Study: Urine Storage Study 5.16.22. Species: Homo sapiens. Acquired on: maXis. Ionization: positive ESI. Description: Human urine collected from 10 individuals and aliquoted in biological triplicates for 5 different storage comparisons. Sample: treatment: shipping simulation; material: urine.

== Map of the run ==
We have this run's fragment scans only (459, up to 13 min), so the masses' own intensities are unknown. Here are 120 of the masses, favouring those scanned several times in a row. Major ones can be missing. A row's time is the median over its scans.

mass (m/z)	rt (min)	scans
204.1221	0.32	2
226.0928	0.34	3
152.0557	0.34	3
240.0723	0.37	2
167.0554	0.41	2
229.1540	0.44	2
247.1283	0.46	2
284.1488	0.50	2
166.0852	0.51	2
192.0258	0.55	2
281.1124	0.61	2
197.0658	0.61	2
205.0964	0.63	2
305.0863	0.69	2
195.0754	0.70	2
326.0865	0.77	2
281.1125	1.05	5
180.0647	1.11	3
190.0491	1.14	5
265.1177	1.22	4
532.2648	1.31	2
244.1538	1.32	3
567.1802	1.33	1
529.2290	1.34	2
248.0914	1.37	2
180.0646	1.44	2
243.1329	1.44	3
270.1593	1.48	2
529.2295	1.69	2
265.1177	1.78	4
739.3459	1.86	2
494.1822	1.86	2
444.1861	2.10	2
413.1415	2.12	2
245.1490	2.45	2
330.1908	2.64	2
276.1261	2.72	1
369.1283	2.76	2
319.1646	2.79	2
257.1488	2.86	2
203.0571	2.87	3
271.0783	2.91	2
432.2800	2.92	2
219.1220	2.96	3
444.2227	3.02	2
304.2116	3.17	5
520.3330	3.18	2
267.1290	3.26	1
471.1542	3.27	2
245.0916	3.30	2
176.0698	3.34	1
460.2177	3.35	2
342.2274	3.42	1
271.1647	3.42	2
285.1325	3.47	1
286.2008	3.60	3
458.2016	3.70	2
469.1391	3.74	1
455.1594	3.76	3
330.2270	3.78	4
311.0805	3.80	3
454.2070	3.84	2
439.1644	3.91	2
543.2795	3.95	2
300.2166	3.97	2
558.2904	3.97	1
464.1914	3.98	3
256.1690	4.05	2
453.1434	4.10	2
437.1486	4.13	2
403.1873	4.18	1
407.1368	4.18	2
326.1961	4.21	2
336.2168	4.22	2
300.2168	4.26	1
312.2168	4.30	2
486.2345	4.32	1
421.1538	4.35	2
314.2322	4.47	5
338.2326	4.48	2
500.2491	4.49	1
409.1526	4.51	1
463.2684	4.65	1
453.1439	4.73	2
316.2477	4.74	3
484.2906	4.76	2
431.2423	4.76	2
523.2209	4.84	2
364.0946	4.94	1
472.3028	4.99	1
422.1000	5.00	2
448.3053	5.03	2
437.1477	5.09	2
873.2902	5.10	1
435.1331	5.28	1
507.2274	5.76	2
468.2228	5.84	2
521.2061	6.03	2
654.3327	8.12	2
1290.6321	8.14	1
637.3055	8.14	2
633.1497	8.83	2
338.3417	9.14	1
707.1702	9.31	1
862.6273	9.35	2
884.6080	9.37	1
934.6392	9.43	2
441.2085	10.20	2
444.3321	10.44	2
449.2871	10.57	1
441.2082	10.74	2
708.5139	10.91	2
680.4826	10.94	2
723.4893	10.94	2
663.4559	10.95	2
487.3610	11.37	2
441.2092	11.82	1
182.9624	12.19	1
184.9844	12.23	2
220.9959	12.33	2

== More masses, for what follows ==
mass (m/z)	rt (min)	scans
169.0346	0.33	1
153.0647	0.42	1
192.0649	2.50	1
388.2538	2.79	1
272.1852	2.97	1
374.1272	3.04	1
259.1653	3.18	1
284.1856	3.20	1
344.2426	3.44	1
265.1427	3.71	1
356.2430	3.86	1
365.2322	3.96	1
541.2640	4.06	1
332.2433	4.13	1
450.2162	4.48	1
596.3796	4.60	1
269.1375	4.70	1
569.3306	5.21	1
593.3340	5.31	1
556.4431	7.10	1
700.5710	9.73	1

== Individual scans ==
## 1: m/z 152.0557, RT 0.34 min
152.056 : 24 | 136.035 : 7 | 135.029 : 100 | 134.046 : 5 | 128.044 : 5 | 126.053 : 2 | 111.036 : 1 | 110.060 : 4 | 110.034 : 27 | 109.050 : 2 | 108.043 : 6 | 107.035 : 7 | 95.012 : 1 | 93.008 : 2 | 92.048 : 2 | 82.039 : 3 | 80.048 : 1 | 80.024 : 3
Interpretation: [M+H]+ of guanine (C5H5N5O); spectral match. Nc1nc(=O)c2[nH]cnc2[nH]1 Could also be Isoguanine (Nc1nc(=O)[nH]c2nc[nH]c12). Compound class: Organoheterocyclic compounds / Imidazopyrimidines.
Annotated peaks: 109.050 C4H5N4+ loss of HNCO; 110.034 C4H4N3O+ loss of CH2N2; 134.046 C5H4N5+ loss of H2O; 135.029 C5H3N4O+ loss of NH3; 152.056 C5H6N5O+ precursor

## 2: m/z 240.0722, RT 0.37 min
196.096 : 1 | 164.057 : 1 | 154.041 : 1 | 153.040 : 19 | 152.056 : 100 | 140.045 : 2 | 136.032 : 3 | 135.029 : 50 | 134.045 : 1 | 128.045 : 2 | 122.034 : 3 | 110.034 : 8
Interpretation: [M+H]+ of C8H9N5O4. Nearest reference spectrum 9-Carboxymethoxymethylguanine, Nc1nc(=O)c2ncn(COCC(=O)O)c2[nH]1; the fit is partial, so an isomer is as likely.
Annotated peaks: 110.034 C4H4N3O+; 122.034 C5H4N3O+; 134.045 C5H4N5+; 135.029 C5H3N4O+; 152.056 C5H6N5O+ loss of C3H4O3

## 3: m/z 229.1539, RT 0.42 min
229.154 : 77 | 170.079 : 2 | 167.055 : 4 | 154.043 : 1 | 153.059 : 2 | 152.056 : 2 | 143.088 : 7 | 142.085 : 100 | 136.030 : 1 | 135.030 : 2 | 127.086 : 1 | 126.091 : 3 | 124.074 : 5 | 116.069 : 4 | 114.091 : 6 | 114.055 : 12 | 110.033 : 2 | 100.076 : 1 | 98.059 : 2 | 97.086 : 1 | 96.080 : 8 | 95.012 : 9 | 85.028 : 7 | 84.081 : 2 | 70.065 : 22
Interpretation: Tentatively Tmap, CC(C(=O)N1CCCC1C(=O)[O-])[N+](C)(C)C (C11H21N2O3, [M]+).
Ranked candidates: Tmap, CC(C(=O)N1CCCC1C(=O)[O-])[N+](C)(C)C as [M]+: 67%; C[N+](C)(C)CCC(=O)N1CCCC1C(=O)O as [M]+ (in silico): 3%; other: 30%
Annotated peaks: 70.065 C4H8N+; 85.028 C4H5O2+; 95.012 C5H3O2+; 96.080 C6H10N+; 114.055 C5H8NO2+; 114.091 C6H12NO+; 116.069 C5H10NO2+; 124.074 C7H10NO+; 142.085 C7H12NO2+ loss of C4H9NO; 229.154 C11H21N2O3+ precursor

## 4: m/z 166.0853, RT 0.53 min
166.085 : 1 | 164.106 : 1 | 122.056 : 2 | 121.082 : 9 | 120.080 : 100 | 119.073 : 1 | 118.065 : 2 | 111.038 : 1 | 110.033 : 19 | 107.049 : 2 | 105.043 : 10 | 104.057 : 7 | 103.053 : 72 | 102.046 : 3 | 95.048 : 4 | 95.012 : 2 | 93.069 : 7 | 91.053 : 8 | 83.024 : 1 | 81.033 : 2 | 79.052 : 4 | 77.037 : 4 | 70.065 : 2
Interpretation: Phenylalanine, C9H11NO2, [M+H]+, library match (level 2). SMILES NC(Cc1ccccc1)C(=O)O.
Annotated peaks: 91.053 C7H7+ benzyl/tropylium; 93.069 C7H9+ (piece *Cc1ccccc1); 95.048 C6H7O+ loss of C3H5NO; 103.053 C8H7+ loss of CH5NO2; 118.065 C8H8N+ loss of CH4O2; 120.080 C8H10N+ phenylalanine immonium; 166.085 C9H12NO2+ precursor

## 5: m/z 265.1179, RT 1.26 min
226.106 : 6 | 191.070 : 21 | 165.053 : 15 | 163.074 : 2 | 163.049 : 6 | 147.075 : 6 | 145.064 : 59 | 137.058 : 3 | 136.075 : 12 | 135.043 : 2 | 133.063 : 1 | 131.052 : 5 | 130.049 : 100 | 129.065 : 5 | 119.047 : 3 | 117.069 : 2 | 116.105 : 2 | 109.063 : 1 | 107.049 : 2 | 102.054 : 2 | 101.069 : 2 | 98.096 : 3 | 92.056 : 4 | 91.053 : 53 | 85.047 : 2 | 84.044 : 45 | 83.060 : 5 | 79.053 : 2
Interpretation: Formula C13H16N2O4, ion [M+H]+. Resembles Phenylacetylglutamine (NC(=O)CCC(NC(=O)Cc1ccccc1)C(=O)O) but not peak for peak; possibly an isomer. Compound class: Organic acids and derivatives / Carboxylic acids and derivatives.
Annotated peaks: 83.060 C4H7N2+; 84.044 C4H6NO+; 91.053 C7H7+; 101.069 C4H9N2O+; 102.054 C4H8NO2+; 129.065 C5H9N2O2+; 130.049 C5H8NO3+; 136.075 C8H10NO+; 147.075 C5H11N2O3+

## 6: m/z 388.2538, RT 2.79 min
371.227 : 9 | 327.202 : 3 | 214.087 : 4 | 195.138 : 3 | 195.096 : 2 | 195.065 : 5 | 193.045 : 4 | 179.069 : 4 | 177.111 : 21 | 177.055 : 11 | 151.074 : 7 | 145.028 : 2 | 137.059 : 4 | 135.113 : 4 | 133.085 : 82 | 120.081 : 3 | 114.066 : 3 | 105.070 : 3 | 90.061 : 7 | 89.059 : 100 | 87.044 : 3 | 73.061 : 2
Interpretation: Likely Octaethylene glycol, OCCOCCOCCOCCOCCOCCOCCOCCO (C16H34O9, [M+NH4]+).
Ranked candidates for C16H34O9 [M+NH4]+: Octaethylene glycol, OCCOCCOCCOCCOCCOCCOCCOCCO: 87%; other: 13%
Annotated peaks: 89.059 C4H9O2+ (piece *CCOCCO); 133.085 C6H13O3+ (piece *CCOCCOCCO); 137.059 C8H9O2+; 151.074 C9H11O2+; 177.055 C10H9O3+; 177.111 C8H17O4+ (piece *CCOCCOCCOCCO); 179.069 C10H11O3+; 195.065 C10H11O4+; 371.227 C16H35O9+ loss of NH3

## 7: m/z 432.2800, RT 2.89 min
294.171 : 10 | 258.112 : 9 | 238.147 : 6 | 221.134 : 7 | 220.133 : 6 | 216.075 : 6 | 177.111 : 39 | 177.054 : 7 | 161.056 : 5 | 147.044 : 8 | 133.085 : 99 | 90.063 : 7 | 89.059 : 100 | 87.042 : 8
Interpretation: Likely Nonaethylene glycol, OCCOCCOCCOCCOCCOCCOCCOCCOCCO (C18H38O10, [M+NH4]+). Likely class: Organooxygen compounds.
Ranked candidates for C18H38O10 [M+NH4]+: Nonaethylene glycol, OCCOCCOCCOCCOCCOCCOCCOCCOCCO: 85%; other: 15%
Annotated peaks: 89.059 C4H9O2+ (piece *CCOCCO); 133.085 C6H13O3+ (piece *CCOCCOCCO); 147.044 C9H7O2+; 177.054 C10H9O3+; 177.111 C8H17O4+ (piece *CCOCCOCCOCCO); 220.133 C13H18NO2+

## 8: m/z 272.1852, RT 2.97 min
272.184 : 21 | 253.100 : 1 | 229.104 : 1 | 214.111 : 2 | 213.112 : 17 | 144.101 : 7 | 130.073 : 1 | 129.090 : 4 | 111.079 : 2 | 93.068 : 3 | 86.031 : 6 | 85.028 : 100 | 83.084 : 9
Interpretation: CAR 7:1, C14H25NO4, [M+H]+; acylcarnitine by its class-specific fragments.
Annotated peaks: 83.084 C6H11+; 85.028 C4H5O2+; 144.101 C7H14NO2+; 213.112 C11H17O4+ loss of C3H9N; 272.184 C14H26NO4+ precursor

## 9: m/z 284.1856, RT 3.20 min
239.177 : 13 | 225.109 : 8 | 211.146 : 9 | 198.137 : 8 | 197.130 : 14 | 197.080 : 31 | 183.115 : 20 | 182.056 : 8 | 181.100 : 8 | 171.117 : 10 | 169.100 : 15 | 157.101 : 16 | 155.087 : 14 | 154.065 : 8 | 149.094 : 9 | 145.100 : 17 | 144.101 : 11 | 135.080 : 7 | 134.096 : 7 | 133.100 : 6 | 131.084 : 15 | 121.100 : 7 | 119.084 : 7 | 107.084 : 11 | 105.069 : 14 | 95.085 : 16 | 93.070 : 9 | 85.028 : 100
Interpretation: Level 3: CAR 8:2 | C15H25NO4 | [M+H]+. Double-bond position and branching are not determined.
Annotated peaks: 85.028 C4H5O2+; 93.070 C7H9+; 95.085 C7H11+; 105.069 C8H9+; 107.084 C8H11+; 119.084 C9H11+; 121.100 C9H13+; 131.084 C10H11+; 133.100 C10H13+; 134.096 C9H12N+; 135.080 C9H11O+; 144.101 C7H14NO2+; 145.100 C11H13+; 149.094 C10H13O+; 154.065 C11H8N+; 157.101 C12H13+; 169.100 C13H13+; 181.100 C14H13+; 183.115 C14H15+; 197.080 C10H13O4+ loss of C5H13N; 225.109 C12H17O4+ loss of C3H9N

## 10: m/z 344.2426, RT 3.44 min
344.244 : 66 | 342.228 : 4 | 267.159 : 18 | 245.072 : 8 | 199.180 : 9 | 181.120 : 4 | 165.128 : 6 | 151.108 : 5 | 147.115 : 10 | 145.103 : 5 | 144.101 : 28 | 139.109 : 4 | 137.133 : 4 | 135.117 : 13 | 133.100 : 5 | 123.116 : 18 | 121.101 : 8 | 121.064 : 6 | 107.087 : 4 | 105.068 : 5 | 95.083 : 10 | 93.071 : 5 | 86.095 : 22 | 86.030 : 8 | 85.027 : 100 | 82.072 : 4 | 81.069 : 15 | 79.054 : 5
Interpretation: CAR 11:1;O, C18H33NO5, [M+H]+; acylcarnitine by its class-specific fragments.
Annotated peaks: 79.054 C6H7+; 81.069 C6H9+; 85.027 C4H5O2+; 86.095 C5H12N+; 105.068 C8H9+; 121.064 C8H9O+; 121.101 C9H13+; 123.116 C9H15+; 133.100 C10H13+; 135.117 C10H15+; 144.101 C7H14NO2+; 147.115 C11H15+; 181.120 C11H17O2+; 267.159 C15H23O4+; 344.244 C18H34NO5+ precursor

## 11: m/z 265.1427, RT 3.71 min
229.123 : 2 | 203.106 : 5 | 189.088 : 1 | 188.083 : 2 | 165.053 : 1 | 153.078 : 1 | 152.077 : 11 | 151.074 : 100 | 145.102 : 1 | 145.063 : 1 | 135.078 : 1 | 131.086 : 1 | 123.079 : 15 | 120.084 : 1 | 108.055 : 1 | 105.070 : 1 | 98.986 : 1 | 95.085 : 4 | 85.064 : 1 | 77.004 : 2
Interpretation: Tentative: Gamma-CEHC (C15H20O4, [M+H]+), Cc1c(O)cc2c(c1C)OC(C)(CCC(=O)O)CC2, or a close isomer.
Annotated peaks: 95.085 C7H11+; 123.079 C8H11O+; 151.074 C9H11O2+; 203.106 C13H15O2+ loss of C2H6O2

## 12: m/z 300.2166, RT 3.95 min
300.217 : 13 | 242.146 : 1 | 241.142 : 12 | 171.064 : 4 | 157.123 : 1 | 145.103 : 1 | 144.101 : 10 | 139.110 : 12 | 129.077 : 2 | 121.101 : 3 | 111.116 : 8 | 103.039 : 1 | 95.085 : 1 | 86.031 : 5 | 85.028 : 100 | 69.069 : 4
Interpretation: Fragments are those of a acylcarnitine. Mass fits CAR 9:1, C16H29NO4, as [M+H]+.
Annotated peaks: 85.028 C4H5O2+; 111.116 C8H15+; 139.110 C9H15O+; 144.101 C7H14NO2+; 241.142 C13H21O4+ loss of C3H9N; 300.217 C16H30NO4+ precursor

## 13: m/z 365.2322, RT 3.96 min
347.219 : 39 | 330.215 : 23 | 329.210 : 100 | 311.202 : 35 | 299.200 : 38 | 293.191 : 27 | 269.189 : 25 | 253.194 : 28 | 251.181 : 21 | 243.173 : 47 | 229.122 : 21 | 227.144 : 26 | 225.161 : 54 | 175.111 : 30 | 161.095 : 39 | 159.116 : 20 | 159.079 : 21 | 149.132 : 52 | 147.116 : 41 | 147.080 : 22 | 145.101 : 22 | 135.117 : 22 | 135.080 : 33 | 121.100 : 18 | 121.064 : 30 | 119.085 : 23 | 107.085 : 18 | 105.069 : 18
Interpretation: Tentatively Tetrahydrocortisone, CC12CCC(O)CC1CCC1C2C(=O)CC2(C)C1CCC2(O)C(=O)CO or a related isomer (C21H32O5, [M+H]+).
Ranked candidates for C21H32O5 [M+H]+: Tetrahydrocortisone, CC12CCC(O)CC1CCC1C2C(=O)CC2(C)C1CCC2(O)C(=O)CO: 34%; 3a,11b,21-Trihydroxy-20-oxo-5b-pregnan-18-al, CC12CCC(O)CC1CCC1C2C(O)CC2(C=O)C(C(=O)CO)CCC12: 13%; CC12C(=O)CC(O)CC1CCC1C2CCC2(C)C1CCC2(O)C(=O)CO: 10%; other: 43%
Annotated peaks: 105.069 C8H9+; 107.085 C8H11+; 119.085 C9H11+; 121.064 C8H9O+; 121.100 C9H13+; 135.080 C9H11O+; 135.117 C10H15+; 145.101 C11H13+; 147.080 C10H11O+; 147.116 C11H15+; 149.132 C11H17+; 159.079 C11H11O+; 159.116 C12H15+; 161.095 C11H13O+; 175.111 C12H15O+; 243.173 C17H23O+; 253.194 C19H25+; 269.189 C19H25O+; 299.200 C20H27O2+; 329.210 C21H29O3+ loss of 2 H2O; 347.219 C21H31O4+ loss of H2O

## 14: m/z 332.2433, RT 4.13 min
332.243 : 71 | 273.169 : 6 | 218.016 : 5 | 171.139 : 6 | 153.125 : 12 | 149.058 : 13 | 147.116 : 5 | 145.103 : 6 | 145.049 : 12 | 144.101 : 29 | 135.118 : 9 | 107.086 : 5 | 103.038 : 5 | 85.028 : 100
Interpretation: CAR 10:0;O, C17H33NO5, [M+H]+; acylcarnitine by its class-specific fragments. The places of the oxygens and of any double bond are not determined.
Annotated peaks: 85.028 C4H5O2+; 103.038 C4H7O3+; 107.086 C8H11+; 144.101 C7H14NO2+; 145.049 C6H9O4+; 147.116 C11H15+; 149.058 C9H9O2+; 153.125 C10H17O+; 273.169 C14H25O5+ loss of C3H9N; 332.243 C17H34NO5+ precursor

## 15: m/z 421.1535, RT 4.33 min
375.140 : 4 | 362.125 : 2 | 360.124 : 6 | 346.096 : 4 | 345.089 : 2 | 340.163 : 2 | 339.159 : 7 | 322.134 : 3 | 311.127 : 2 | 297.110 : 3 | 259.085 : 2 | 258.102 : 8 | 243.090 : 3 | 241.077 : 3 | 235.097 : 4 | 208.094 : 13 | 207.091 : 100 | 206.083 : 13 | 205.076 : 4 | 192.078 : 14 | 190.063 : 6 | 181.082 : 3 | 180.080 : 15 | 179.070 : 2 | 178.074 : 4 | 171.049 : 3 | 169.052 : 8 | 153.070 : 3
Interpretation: Putatively Losartan Carboxaldehyde (C22H21ClN6O, [M+H]+): CCCCc1nc(Cl)c(C=O)n1Cc1ccc(-c2ccccc2-c2nn[nH]n2)cc1. Class: Organoheterocyclic compounds > Azoles.
Annotated peaks: 153.070 C12H9+; 169.052 C8H10ClN2+; 178.074 C6H13ClN3O+; 180.080 C13H10N+; 190.063 C14H8N+; 241.077 C16H14Cl+; 243.090 C17H11N2+; 297.110 C19H13N4+; 339.159 C22H19N4+ loss of H3ClN2O

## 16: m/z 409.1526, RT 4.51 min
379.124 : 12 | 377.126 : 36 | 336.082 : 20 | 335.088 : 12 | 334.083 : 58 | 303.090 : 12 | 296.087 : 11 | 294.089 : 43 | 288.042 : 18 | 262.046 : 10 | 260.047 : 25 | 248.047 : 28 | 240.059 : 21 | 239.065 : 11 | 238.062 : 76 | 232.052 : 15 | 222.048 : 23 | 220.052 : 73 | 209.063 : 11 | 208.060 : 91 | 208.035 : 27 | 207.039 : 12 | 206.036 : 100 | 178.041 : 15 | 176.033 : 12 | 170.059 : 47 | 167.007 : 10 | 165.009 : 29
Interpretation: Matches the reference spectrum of amlodipine. Formula C20H25ClN2O5, ion [M+H]+, structure CCOC(=O)C1=C(COCCN)NC(C)=C(C(=O)OC)C1c1ccccc1Cl. Could also be CCOC(O)=C1C(COCCN)=NC(C)=C(C(=O)OC)C1c1ccccc1Cl.
Annotated peaks: 165.009 C9H6ClO+; 170.059 C11H8NO+; 176.033 C9H6NO3+; 178.041 C10H9ClN+; 206.036 C11H9ClNO+; 208.035 C7H11ClNO4+; 208.060 C10H10NO4+; 220.052 C12H11ClNO+; 232.052 C13H11ClNO+; 238.062 C12H13ClNO2+; 248.047 C13H11ClNO2+; 260.047 C14H11ClNO2+; 262.046 C10H13ClNO5+; 294.089 C18H15ClN2+•; 334.083 C17H17ClNO4+ loss of C3H9NO

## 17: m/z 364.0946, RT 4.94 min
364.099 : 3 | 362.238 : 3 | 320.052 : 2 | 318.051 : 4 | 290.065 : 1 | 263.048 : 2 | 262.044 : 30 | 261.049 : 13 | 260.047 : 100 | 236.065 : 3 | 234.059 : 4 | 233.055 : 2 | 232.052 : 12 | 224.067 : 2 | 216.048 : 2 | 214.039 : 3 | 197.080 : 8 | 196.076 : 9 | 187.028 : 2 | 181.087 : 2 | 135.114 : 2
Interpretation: Tentatively CCOC(=O)c1c(-c2ccccc2Cl)cc(C)nc1COCC(=O)O (C18H18ClNO5, [M+H]+). Likely class: Benzene and substituted derivatives.
Ranked candidates for C18H18ClNO5 [M+H]+: CCOC(=O)c1c(-c2ccccc2Cl)cc(C)nc1COCC(=O)O: 64%; other: 36%
Annotated peaks: 196.076 C13H10NO+; 197.080 C10H13O4+; 232.052 C13H11ClNO+; 260.047 C14H11ClNO2+; 262.044 C10H13ClNO5+

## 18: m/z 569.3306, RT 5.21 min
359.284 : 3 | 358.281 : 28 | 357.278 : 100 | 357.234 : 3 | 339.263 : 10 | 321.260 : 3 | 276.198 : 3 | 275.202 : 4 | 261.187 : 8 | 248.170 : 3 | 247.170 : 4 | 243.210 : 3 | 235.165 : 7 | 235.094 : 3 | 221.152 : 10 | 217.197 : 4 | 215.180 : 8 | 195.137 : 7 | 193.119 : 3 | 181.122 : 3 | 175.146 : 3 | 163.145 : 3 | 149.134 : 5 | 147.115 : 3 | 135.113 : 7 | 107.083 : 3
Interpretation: Likely CC(CCC(=O)O)C1CCC2C3C(O)CC4CC(OC5OC(C(=O)O)C(O)C(O)C5O)CCC4(C)C3CCC12C or a close isomer (C30H48O10, [M+H]+). Likely class: Steroids and steroid derivatives.
Annotated peaks: 195.137 C12H19O2+; 221.152 C14H21O2+; 339.263 C24H35O+; 357.278 C24H37O2+

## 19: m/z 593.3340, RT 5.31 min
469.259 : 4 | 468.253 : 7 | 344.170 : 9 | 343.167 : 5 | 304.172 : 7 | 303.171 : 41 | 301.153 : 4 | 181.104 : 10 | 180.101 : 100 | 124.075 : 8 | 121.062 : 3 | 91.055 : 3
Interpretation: Tentatively Urobilinogen, CCC1=C(C)C(Cc2[nH]c(Cc3[nH]c(CC4NC(=O)C(C)=C4CC)c(C)c3CCC(=O)O)c(CCC(=O)O)c2C)NC1=O (C33H44N4O6, [M+H]+). Likely class: Tetrapyrroles and derivatives.
Ranked candidates for C33H44N4O6 [M+H]+: Urobilinogen, CCC1=C(C)C(Cc2[nH]c(Cc3[nH]c(CC4NC(=O)C(C)=C4CC)c(C)c3CCC(=O)O)c(CCC(=O)O)c2C)NC1=O: 64%; CCC1=C(C)C(Cc2[nH]c(Cc3[nH]c(CC4NC(=O)C(CC)=C4C)c(C)c3CCC(=O)O)c(CCC(=O)O)c2C)NC1=O: 6%; other: 30%
Annotated peaks: 124.075 C7H10NO+; 180.101 C10H14NO2+; 343.167 C24H23O2+; 468.253 C31H34NO3+

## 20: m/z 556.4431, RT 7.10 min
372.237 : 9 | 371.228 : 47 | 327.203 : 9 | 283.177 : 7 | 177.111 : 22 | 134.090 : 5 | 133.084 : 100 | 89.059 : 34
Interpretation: Likely Octaethylene glycol monododecyl ether, CCCCCCCCCCCCOCCOCCOCCOCCOCCOCCOCCOCCO or a close isomer (C28H58O9, [M+NH4]+). Likely class: Organooxygen compounds.
Annotated peaks: 89.059 C4H9O2+; 133.084 C6H13O3+; 177.111 C8H17O4+

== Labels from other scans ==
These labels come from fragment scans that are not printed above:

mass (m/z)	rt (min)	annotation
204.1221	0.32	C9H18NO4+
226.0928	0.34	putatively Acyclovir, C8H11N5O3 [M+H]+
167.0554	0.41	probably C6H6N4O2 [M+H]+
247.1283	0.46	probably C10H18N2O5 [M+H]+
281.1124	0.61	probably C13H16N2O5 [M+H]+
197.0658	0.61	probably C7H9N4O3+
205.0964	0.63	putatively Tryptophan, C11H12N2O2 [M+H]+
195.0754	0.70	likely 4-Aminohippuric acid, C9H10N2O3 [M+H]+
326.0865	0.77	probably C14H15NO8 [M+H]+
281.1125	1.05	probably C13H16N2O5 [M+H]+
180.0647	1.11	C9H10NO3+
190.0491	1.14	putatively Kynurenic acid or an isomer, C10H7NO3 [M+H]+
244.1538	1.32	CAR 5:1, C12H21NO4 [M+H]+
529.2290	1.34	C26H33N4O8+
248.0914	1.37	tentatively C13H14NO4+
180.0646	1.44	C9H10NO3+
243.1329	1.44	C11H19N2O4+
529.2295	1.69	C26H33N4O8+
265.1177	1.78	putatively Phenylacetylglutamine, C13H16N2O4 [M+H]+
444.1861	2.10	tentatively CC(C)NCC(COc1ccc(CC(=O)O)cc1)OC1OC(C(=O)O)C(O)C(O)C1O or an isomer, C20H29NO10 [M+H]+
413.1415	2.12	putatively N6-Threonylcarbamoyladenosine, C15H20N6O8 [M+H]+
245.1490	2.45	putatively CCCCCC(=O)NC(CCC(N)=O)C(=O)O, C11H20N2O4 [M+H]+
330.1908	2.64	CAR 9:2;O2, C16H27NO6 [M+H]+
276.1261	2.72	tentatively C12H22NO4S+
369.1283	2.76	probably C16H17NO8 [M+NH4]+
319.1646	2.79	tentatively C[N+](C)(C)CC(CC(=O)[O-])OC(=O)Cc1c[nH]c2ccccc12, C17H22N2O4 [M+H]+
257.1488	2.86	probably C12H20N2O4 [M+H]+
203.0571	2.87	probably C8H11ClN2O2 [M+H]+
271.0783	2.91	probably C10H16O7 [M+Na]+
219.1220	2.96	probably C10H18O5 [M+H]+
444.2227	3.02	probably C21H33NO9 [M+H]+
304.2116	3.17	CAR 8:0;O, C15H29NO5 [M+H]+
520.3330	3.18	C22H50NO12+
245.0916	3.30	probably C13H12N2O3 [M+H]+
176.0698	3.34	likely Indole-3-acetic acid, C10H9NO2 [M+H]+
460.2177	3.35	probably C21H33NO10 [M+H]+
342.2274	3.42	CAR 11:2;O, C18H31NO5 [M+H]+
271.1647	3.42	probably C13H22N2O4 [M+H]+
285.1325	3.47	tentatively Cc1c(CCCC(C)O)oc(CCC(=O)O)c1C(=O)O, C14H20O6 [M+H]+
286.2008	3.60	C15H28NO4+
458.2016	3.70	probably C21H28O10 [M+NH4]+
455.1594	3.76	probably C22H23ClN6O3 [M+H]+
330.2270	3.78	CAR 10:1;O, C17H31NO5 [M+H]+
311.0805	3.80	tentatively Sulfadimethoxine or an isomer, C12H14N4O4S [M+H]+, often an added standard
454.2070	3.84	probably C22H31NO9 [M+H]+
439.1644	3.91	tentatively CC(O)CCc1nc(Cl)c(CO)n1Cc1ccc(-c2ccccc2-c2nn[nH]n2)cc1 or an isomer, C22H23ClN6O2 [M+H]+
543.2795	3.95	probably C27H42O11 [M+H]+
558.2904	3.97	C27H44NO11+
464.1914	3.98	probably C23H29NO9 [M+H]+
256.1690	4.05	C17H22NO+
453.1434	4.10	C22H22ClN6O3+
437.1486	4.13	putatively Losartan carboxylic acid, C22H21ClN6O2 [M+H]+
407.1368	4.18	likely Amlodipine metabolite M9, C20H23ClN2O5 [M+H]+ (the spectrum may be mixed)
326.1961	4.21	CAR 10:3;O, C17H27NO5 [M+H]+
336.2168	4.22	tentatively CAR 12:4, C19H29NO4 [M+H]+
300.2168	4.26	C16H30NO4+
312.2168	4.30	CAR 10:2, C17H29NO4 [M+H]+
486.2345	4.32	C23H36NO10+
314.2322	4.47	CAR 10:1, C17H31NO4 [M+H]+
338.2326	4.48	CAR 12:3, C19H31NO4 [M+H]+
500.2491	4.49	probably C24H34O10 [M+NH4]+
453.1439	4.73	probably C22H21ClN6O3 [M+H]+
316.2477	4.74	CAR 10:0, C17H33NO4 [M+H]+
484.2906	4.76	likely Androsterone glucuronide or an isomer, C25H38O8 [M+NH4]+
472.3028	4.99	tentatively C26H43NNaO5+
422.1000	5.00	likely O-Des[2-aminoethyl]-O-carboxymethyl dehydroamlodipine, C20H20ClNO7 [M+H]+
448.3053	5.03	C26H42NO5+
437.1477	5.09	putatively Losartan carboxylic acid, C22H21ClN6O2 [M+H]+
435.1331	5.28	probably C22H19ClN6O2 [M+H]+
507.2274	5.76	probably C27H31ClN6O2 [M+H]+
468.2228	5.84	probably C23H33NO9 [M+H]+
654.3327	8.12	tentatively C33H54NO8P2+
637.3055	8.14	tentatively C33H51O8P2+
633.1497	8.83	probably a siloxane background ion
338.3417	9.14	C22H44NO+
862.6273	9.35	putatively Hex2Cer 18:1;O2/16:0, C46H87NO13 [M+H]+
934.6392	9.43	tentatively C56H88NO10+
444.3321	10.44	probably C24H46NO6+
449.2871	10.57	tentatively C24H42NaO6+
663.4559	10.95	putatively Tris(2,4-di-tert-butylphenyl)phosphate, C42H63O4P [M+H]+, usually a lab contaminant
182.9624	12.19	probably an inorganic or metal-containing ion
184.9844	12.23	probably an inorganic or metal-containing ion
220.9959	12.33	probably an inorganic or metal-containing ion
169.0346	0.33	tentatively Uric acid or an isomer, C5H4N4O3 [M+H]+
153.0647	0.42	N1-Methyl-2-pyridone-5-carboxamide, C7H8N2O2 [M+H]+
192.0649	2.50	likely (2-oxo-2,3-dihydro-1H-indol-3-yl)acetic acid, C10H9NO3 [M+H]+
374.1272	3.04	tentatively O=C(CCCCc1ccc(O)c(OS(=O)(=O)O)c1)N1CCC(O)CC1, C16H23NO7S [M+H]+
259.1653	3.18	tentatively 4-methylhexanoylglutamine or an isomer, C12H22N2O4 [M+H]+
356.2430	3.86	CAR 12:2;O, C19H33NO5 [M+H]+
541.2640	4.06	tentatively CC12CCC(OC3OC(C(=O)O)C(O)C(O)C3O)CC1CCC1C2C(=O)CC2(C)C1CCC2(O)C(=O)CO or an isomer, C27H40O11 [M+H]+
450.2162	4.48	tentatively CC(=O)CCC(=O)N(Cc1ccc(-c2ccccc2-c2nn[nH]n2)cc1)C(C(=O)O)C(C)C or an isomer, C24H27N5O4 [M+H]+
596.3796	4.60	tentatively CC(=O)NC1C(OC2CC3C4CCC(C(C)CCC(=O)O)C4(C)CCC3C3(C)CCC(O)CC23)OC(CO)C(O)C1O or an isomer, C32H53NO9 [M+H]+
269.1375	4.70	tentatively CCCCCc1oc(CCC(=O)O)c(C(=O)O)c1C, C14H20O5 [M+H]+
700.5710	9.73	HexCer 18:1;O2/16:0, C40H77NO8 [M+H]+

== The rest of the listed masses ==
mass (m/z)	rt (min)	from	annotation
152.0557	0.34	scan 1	putatively guanine or an isomer, C5H5N5O [M+H]+
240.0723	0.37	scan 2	tentatively 9-Carboxymethoxymethylguanine or an isomer, C8H9N5O4 [M+H]+
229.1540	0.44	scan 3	tentatively Tmap, C11H21N2O3 [M]+
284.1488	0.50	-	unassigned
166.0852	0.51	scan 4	putatively Phenylalanine, C9H11NO2 [M+H]+
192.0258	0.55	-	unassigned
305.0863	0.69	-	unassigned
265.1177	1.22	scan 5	tentatively Phenylacetylglutamine or an isomer, C13H16N2O4 [M+H]+
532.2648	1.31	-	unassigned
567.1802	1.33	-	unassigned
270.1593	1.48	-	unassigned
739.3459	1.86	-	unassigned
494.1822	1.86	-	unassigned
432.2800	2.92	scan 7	likely Nonaethylene glycol, C18H38O10 [M+NH4]+, usually a lab contaminant
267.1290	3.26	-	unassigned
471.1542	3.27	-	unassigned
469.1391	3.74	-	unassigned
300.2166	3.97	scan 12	CAR 9:1, C16H29NO4 [M+H]+
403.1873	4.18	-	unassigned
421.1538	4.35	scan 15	putatively Losartan Carboxaldehyde, C22H21ClN6O [M+H]+
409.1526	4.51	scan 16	putatively amlodipine or an isomer, C20H25ClN2O5 [M+H]+
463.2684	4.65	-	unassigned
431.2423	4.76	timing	probably [M+H-2H2O]+ of the molecule that gives 484.2906 (likely Androsterone glucuronide or an isomer)
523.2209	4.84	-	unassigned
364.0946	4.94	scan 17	tentatively CCOC(=O)c1c(-c2ccccc2Cl)cc(C)nc1COCC(=O)O, C18H18ClNO5 [M+H]+
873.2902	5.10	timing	probably [2M+H]+ of the molecule that gives 437.1477 (putatively Losartan carboxylic acid)
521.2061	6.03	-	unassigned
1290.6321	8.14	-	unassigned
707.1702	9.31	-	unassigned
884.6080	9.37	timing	probably [M+Na]+ of the molecule that gives 862.6273 (putatively Hex2Cer 18:1;O2/16:0)
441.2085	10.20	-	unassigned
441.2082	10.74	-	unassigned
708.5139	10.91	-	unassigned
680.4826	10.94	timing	probably [M+NH4]+ of the molecule that gives 663.4559 (putatively Tris(2,4-di-tert-butylphenyl)phosphate), usually a lab contaminant
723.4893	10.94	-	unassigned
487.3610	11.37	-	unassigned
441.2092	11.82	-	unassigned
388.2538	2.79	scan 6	likely Octaethylene glycol, C16H34O9 [M+NH4]+, usually a lab contaminant
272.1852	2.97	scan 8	CAR 7:1, C14H25NO4 [M+H]+
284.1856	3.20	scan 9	CAR 8:2, C15H25NO4 [M+H]+
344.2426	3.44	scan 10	CAR 11:1;O, C18H33NO5 [M+H]+
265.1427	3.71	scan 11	tentatively Gamma-CEHC or an isomer, C15H20O4 [M+H]+
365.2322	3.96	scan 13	tentatively Tetrahydrocortisone or an isomer, C21H32O5 [M+H]+
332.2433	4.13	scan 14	CAR 10:0;O, C17H33NO5 [M+H]+
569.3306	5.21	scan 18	likely CC(CCC(=O)O)C1CCC2C3C(O)CC4CC(OC5OC(C(=O)O)C(O)C(O)C5O)CCC4(C)C3CCC12C or an isomer, C30H48O10 [M+H]+
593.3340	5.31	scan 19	tentatively Urobilinogen, C33H44N4O6 [M+H]+
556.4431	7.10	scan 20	likely Octaethylene glycol monododecyl ether or an isomer, C28H58O9 [M+NH4]+, usually a lab contaminant

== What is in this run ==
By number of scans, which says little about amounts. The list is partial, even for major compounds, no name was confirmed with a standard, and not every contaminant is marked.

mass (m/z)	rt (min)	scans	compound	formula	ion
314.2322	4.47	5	CAR 10:1	C17H31NO4	[M+H]+
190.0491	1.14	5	putatively Kynurenic acid or an isomer	C10H7NO3	[M+H]+
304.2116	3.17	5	CAR 8:0;O	C15H29NO5	[M+H]+
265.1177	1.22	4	tentatively Phenylacetylglutamine or an isomer	C13H16N2O4	[M+H]+
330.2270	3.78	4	CAR 10:1;O	C17H31NO5	[M+H]+
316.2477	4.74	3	CAR 10:0	C17H33NO4	[M+H]+
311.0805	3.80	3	tentatively Sulfadimethoxine or an isomer, often an added standard	C12H14N4O4S	[M+H]+
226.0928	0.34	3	putatively Acyclovir	C8H11N5O3	[M+H]+
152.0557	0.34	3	putatively guanine or an isomer	C5H5N5O	[M+H]+
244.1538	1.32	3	CAR 5:1	C12H21NO4	[M+H]+
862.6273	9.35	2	putatively Hex2Cer 18:1;O2/16:0	C46H87NO13	[M+H]+
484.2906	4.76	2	likely Androsterone glucuronide or an isomer	C25H38O8	[M+NH4]+
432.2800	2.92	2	likely Nonaethylene glycol, usually a lab contaminant	C18H38O10	[M+NH4]+
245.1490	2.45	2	putatively CCCCCC(=O)NC(CCC(N)=O)C(=O)O	C11H20N2O4	[M+H]+
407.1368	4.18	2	likely Amlodipine metabolite M9 (the spectrum may be mixed)	C20H23ClN2O5	[M+H]+
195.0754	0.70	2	likely 4-Aminohippuric acid	C9H10N2O3	[M+H]+
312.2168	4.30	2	CAR 10:2	C17H29NO4	[M+H]+
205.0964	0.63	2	putatively Tryptophan	C11H12N2O2	[M+H]+
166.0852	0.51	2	putatively Phenylalanine	C9H11NO2	[M+H]+
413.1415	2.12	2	putatively N6-Threonylcarbamoyladenosine	C15H20N6O8	[M+H]+
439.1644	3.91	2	tentatively CC(O)CCc1nc(Cl)c(CO)n1Cc1ccc(-c2ccccc2-c2nn[nH]n2)cc1 or an isomer	C22H23ClN6O2	[M+H]+
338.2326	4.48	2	CAR 12:3	C19H31NO4	[M+H]+
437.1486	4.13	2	putatively Losartan carboxylic acid	C22H21ClN6O2	[M+H]+
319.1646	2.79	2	tentatively C[N+](C)(C)CC(CC(=O)[O-])OC(=O)Cc1c[nH]c2ccccc12	C17H22N2O4	[M+H]+
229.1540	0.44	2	tentatively Tmap	C11H21N2O3	[M]+
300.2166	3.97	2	CAR 9:1	C16H29NO4	[M+H]+
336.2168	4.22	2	tentatively CAR 12:4	C19H29NO4	[M+H]+
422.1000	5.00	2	likely O-Des[2-aminoethyl]-O-carboxymethyl dehydroamlodipine	C20H20ClNO7	[M+H]+
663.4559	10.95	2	putatively Tris(2,4-di-tert-butylphenyl)phosphate, usually a lab contaminant	C42H63O4P	[M+H]+
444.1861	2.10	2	tentatively CC(C)NCC(COc1ccc(CC(=O)O)cc1)OC1OC(C(=O)O)C(O)C(O)C1O or an isomer	C20H29NO10	[M+H]+
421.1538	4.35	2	putatively Losartan Carboxaldehyde	C22H21ClN6O	[M+H]+
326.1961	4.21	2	CAR 10:3;O	C17H27NO5	[M+H]+
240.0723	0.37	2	tentatively 9-Carboxymethoxymethylguanine or an isomer	C8H9N5O4	[M+H]+
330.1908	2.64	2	CAR 9:2;O2	C16H27NO6	[M+H]+
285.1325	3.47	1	tentatively Cc1c(CCCC(C)O)oc(CCC(=O)O)c1C(=O)O	C14H20O6	[M+H]+
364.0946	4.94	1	tentatively CCOC(=O)c1c(-c2ccccc2Cl)cc(C)nc1COCC(=O)O	C18H18ClNO5	[M+H]+
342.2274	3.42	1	CAR 11:2;O	C18H31NO5	[M+H]+
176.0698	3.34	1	likely Indole-3-acetic acid	C10H9NO2	[M+H]+
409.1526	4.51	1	putatively amlodipine or an isomer	C20H25ClN2O5	[M+H]+
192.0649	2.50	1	likely (2-oxo-2,3-dihydro-1H-indol-3-yl)acetic acid	C10H9NO3	[M+H]+
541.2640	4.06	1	tentatively CC12CCC(OC3OC(C(=O)O)C(O)C(O)C3O)CC1CCC1C2C(=O)CC2(C)C1CCC2(O)C(=O)CO or an isomer	C27H40O11	[M+H]+
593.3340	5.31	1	tentatively Urobilinogen	C33H44N4O6	[M+H]+
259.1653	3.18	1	tentatively 4-methylhexanoylglutamine or an isomer	C12H22N2O4	[M+H]+
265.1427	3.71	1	tentatively Gamma-CEHC or an isomer	C15H20O4	[M+H]+
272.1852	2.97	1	CAR 7:1	C14H25NO4	[M+H]+
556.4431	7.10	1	likely Octaethylene glycol monododecyl ether or an isomer, usually a lab contaminant	C28H58O9	[M+NH4]+
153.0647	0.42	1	N1-Methyl-2-pyridone-5-carboxamide	C7H8N2O2	[M+H]+
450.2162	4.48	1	tentatively CC(=O)CCC(=O)N(Cc1ccc(-c2ccccc2-c2nn[nH]n2)cc1)C(C(=O)O)C(C)C or an isomer	C24H27N5O4	[M+H]+
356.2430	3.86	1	CAR 12:2;O	C19H33NO5	[M+H]+
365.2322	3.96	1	tentatively Tetrahydrocortisone or an isomer	C21H32O5	[M+H]+
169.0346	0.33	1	tentatively Uric acid or an isomer	C5H4N4O3	[M+H]+
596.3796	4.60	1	tentatively CC(=O)NC1C(OC2CC3C4CCC(C(C)CCC(=O)O)C4(C)CCC3C3(C)CCC(O)CC23)OC(CO)C(O)C1O or an isomer	C32H53NO9	[M+H]+
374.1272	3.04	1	tentatively O=C(CCCCc1ccc(O)c(OS(=O)(=O)O)c1)N1CCC(O)CC1	C16H23NO7S	[M+H]+
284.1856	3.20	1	CAR 8:2	C15H25NO4	[M+H]+
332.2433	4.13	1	CAR 10:0;O	C17H33NO5	[M+H]+
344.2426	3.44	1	CAR 11:1;O	C18H33NO5	[M+H]+
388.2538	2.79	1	likely Octaethylene glycol, usually a lab contaminant	C16H34O9	[M+NH4]+
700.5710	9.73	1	HexCer 18:1;O2/16:0	C40H77NO8	[M+H]+
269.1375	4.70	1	tentatively CCCCCc1oc(CCC(=O)O)c(C(=O)O)c1C	C14H20O5	[M+H]+
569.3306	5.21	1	likely CC(CCC(=O)O)C1CCC2C3C(O)CC4CC(OC5OC(C(=O)O)C(O)C(O)C5O)CCC4(C)C3CCC12C or an isomer	C30H48O10	[M+H]+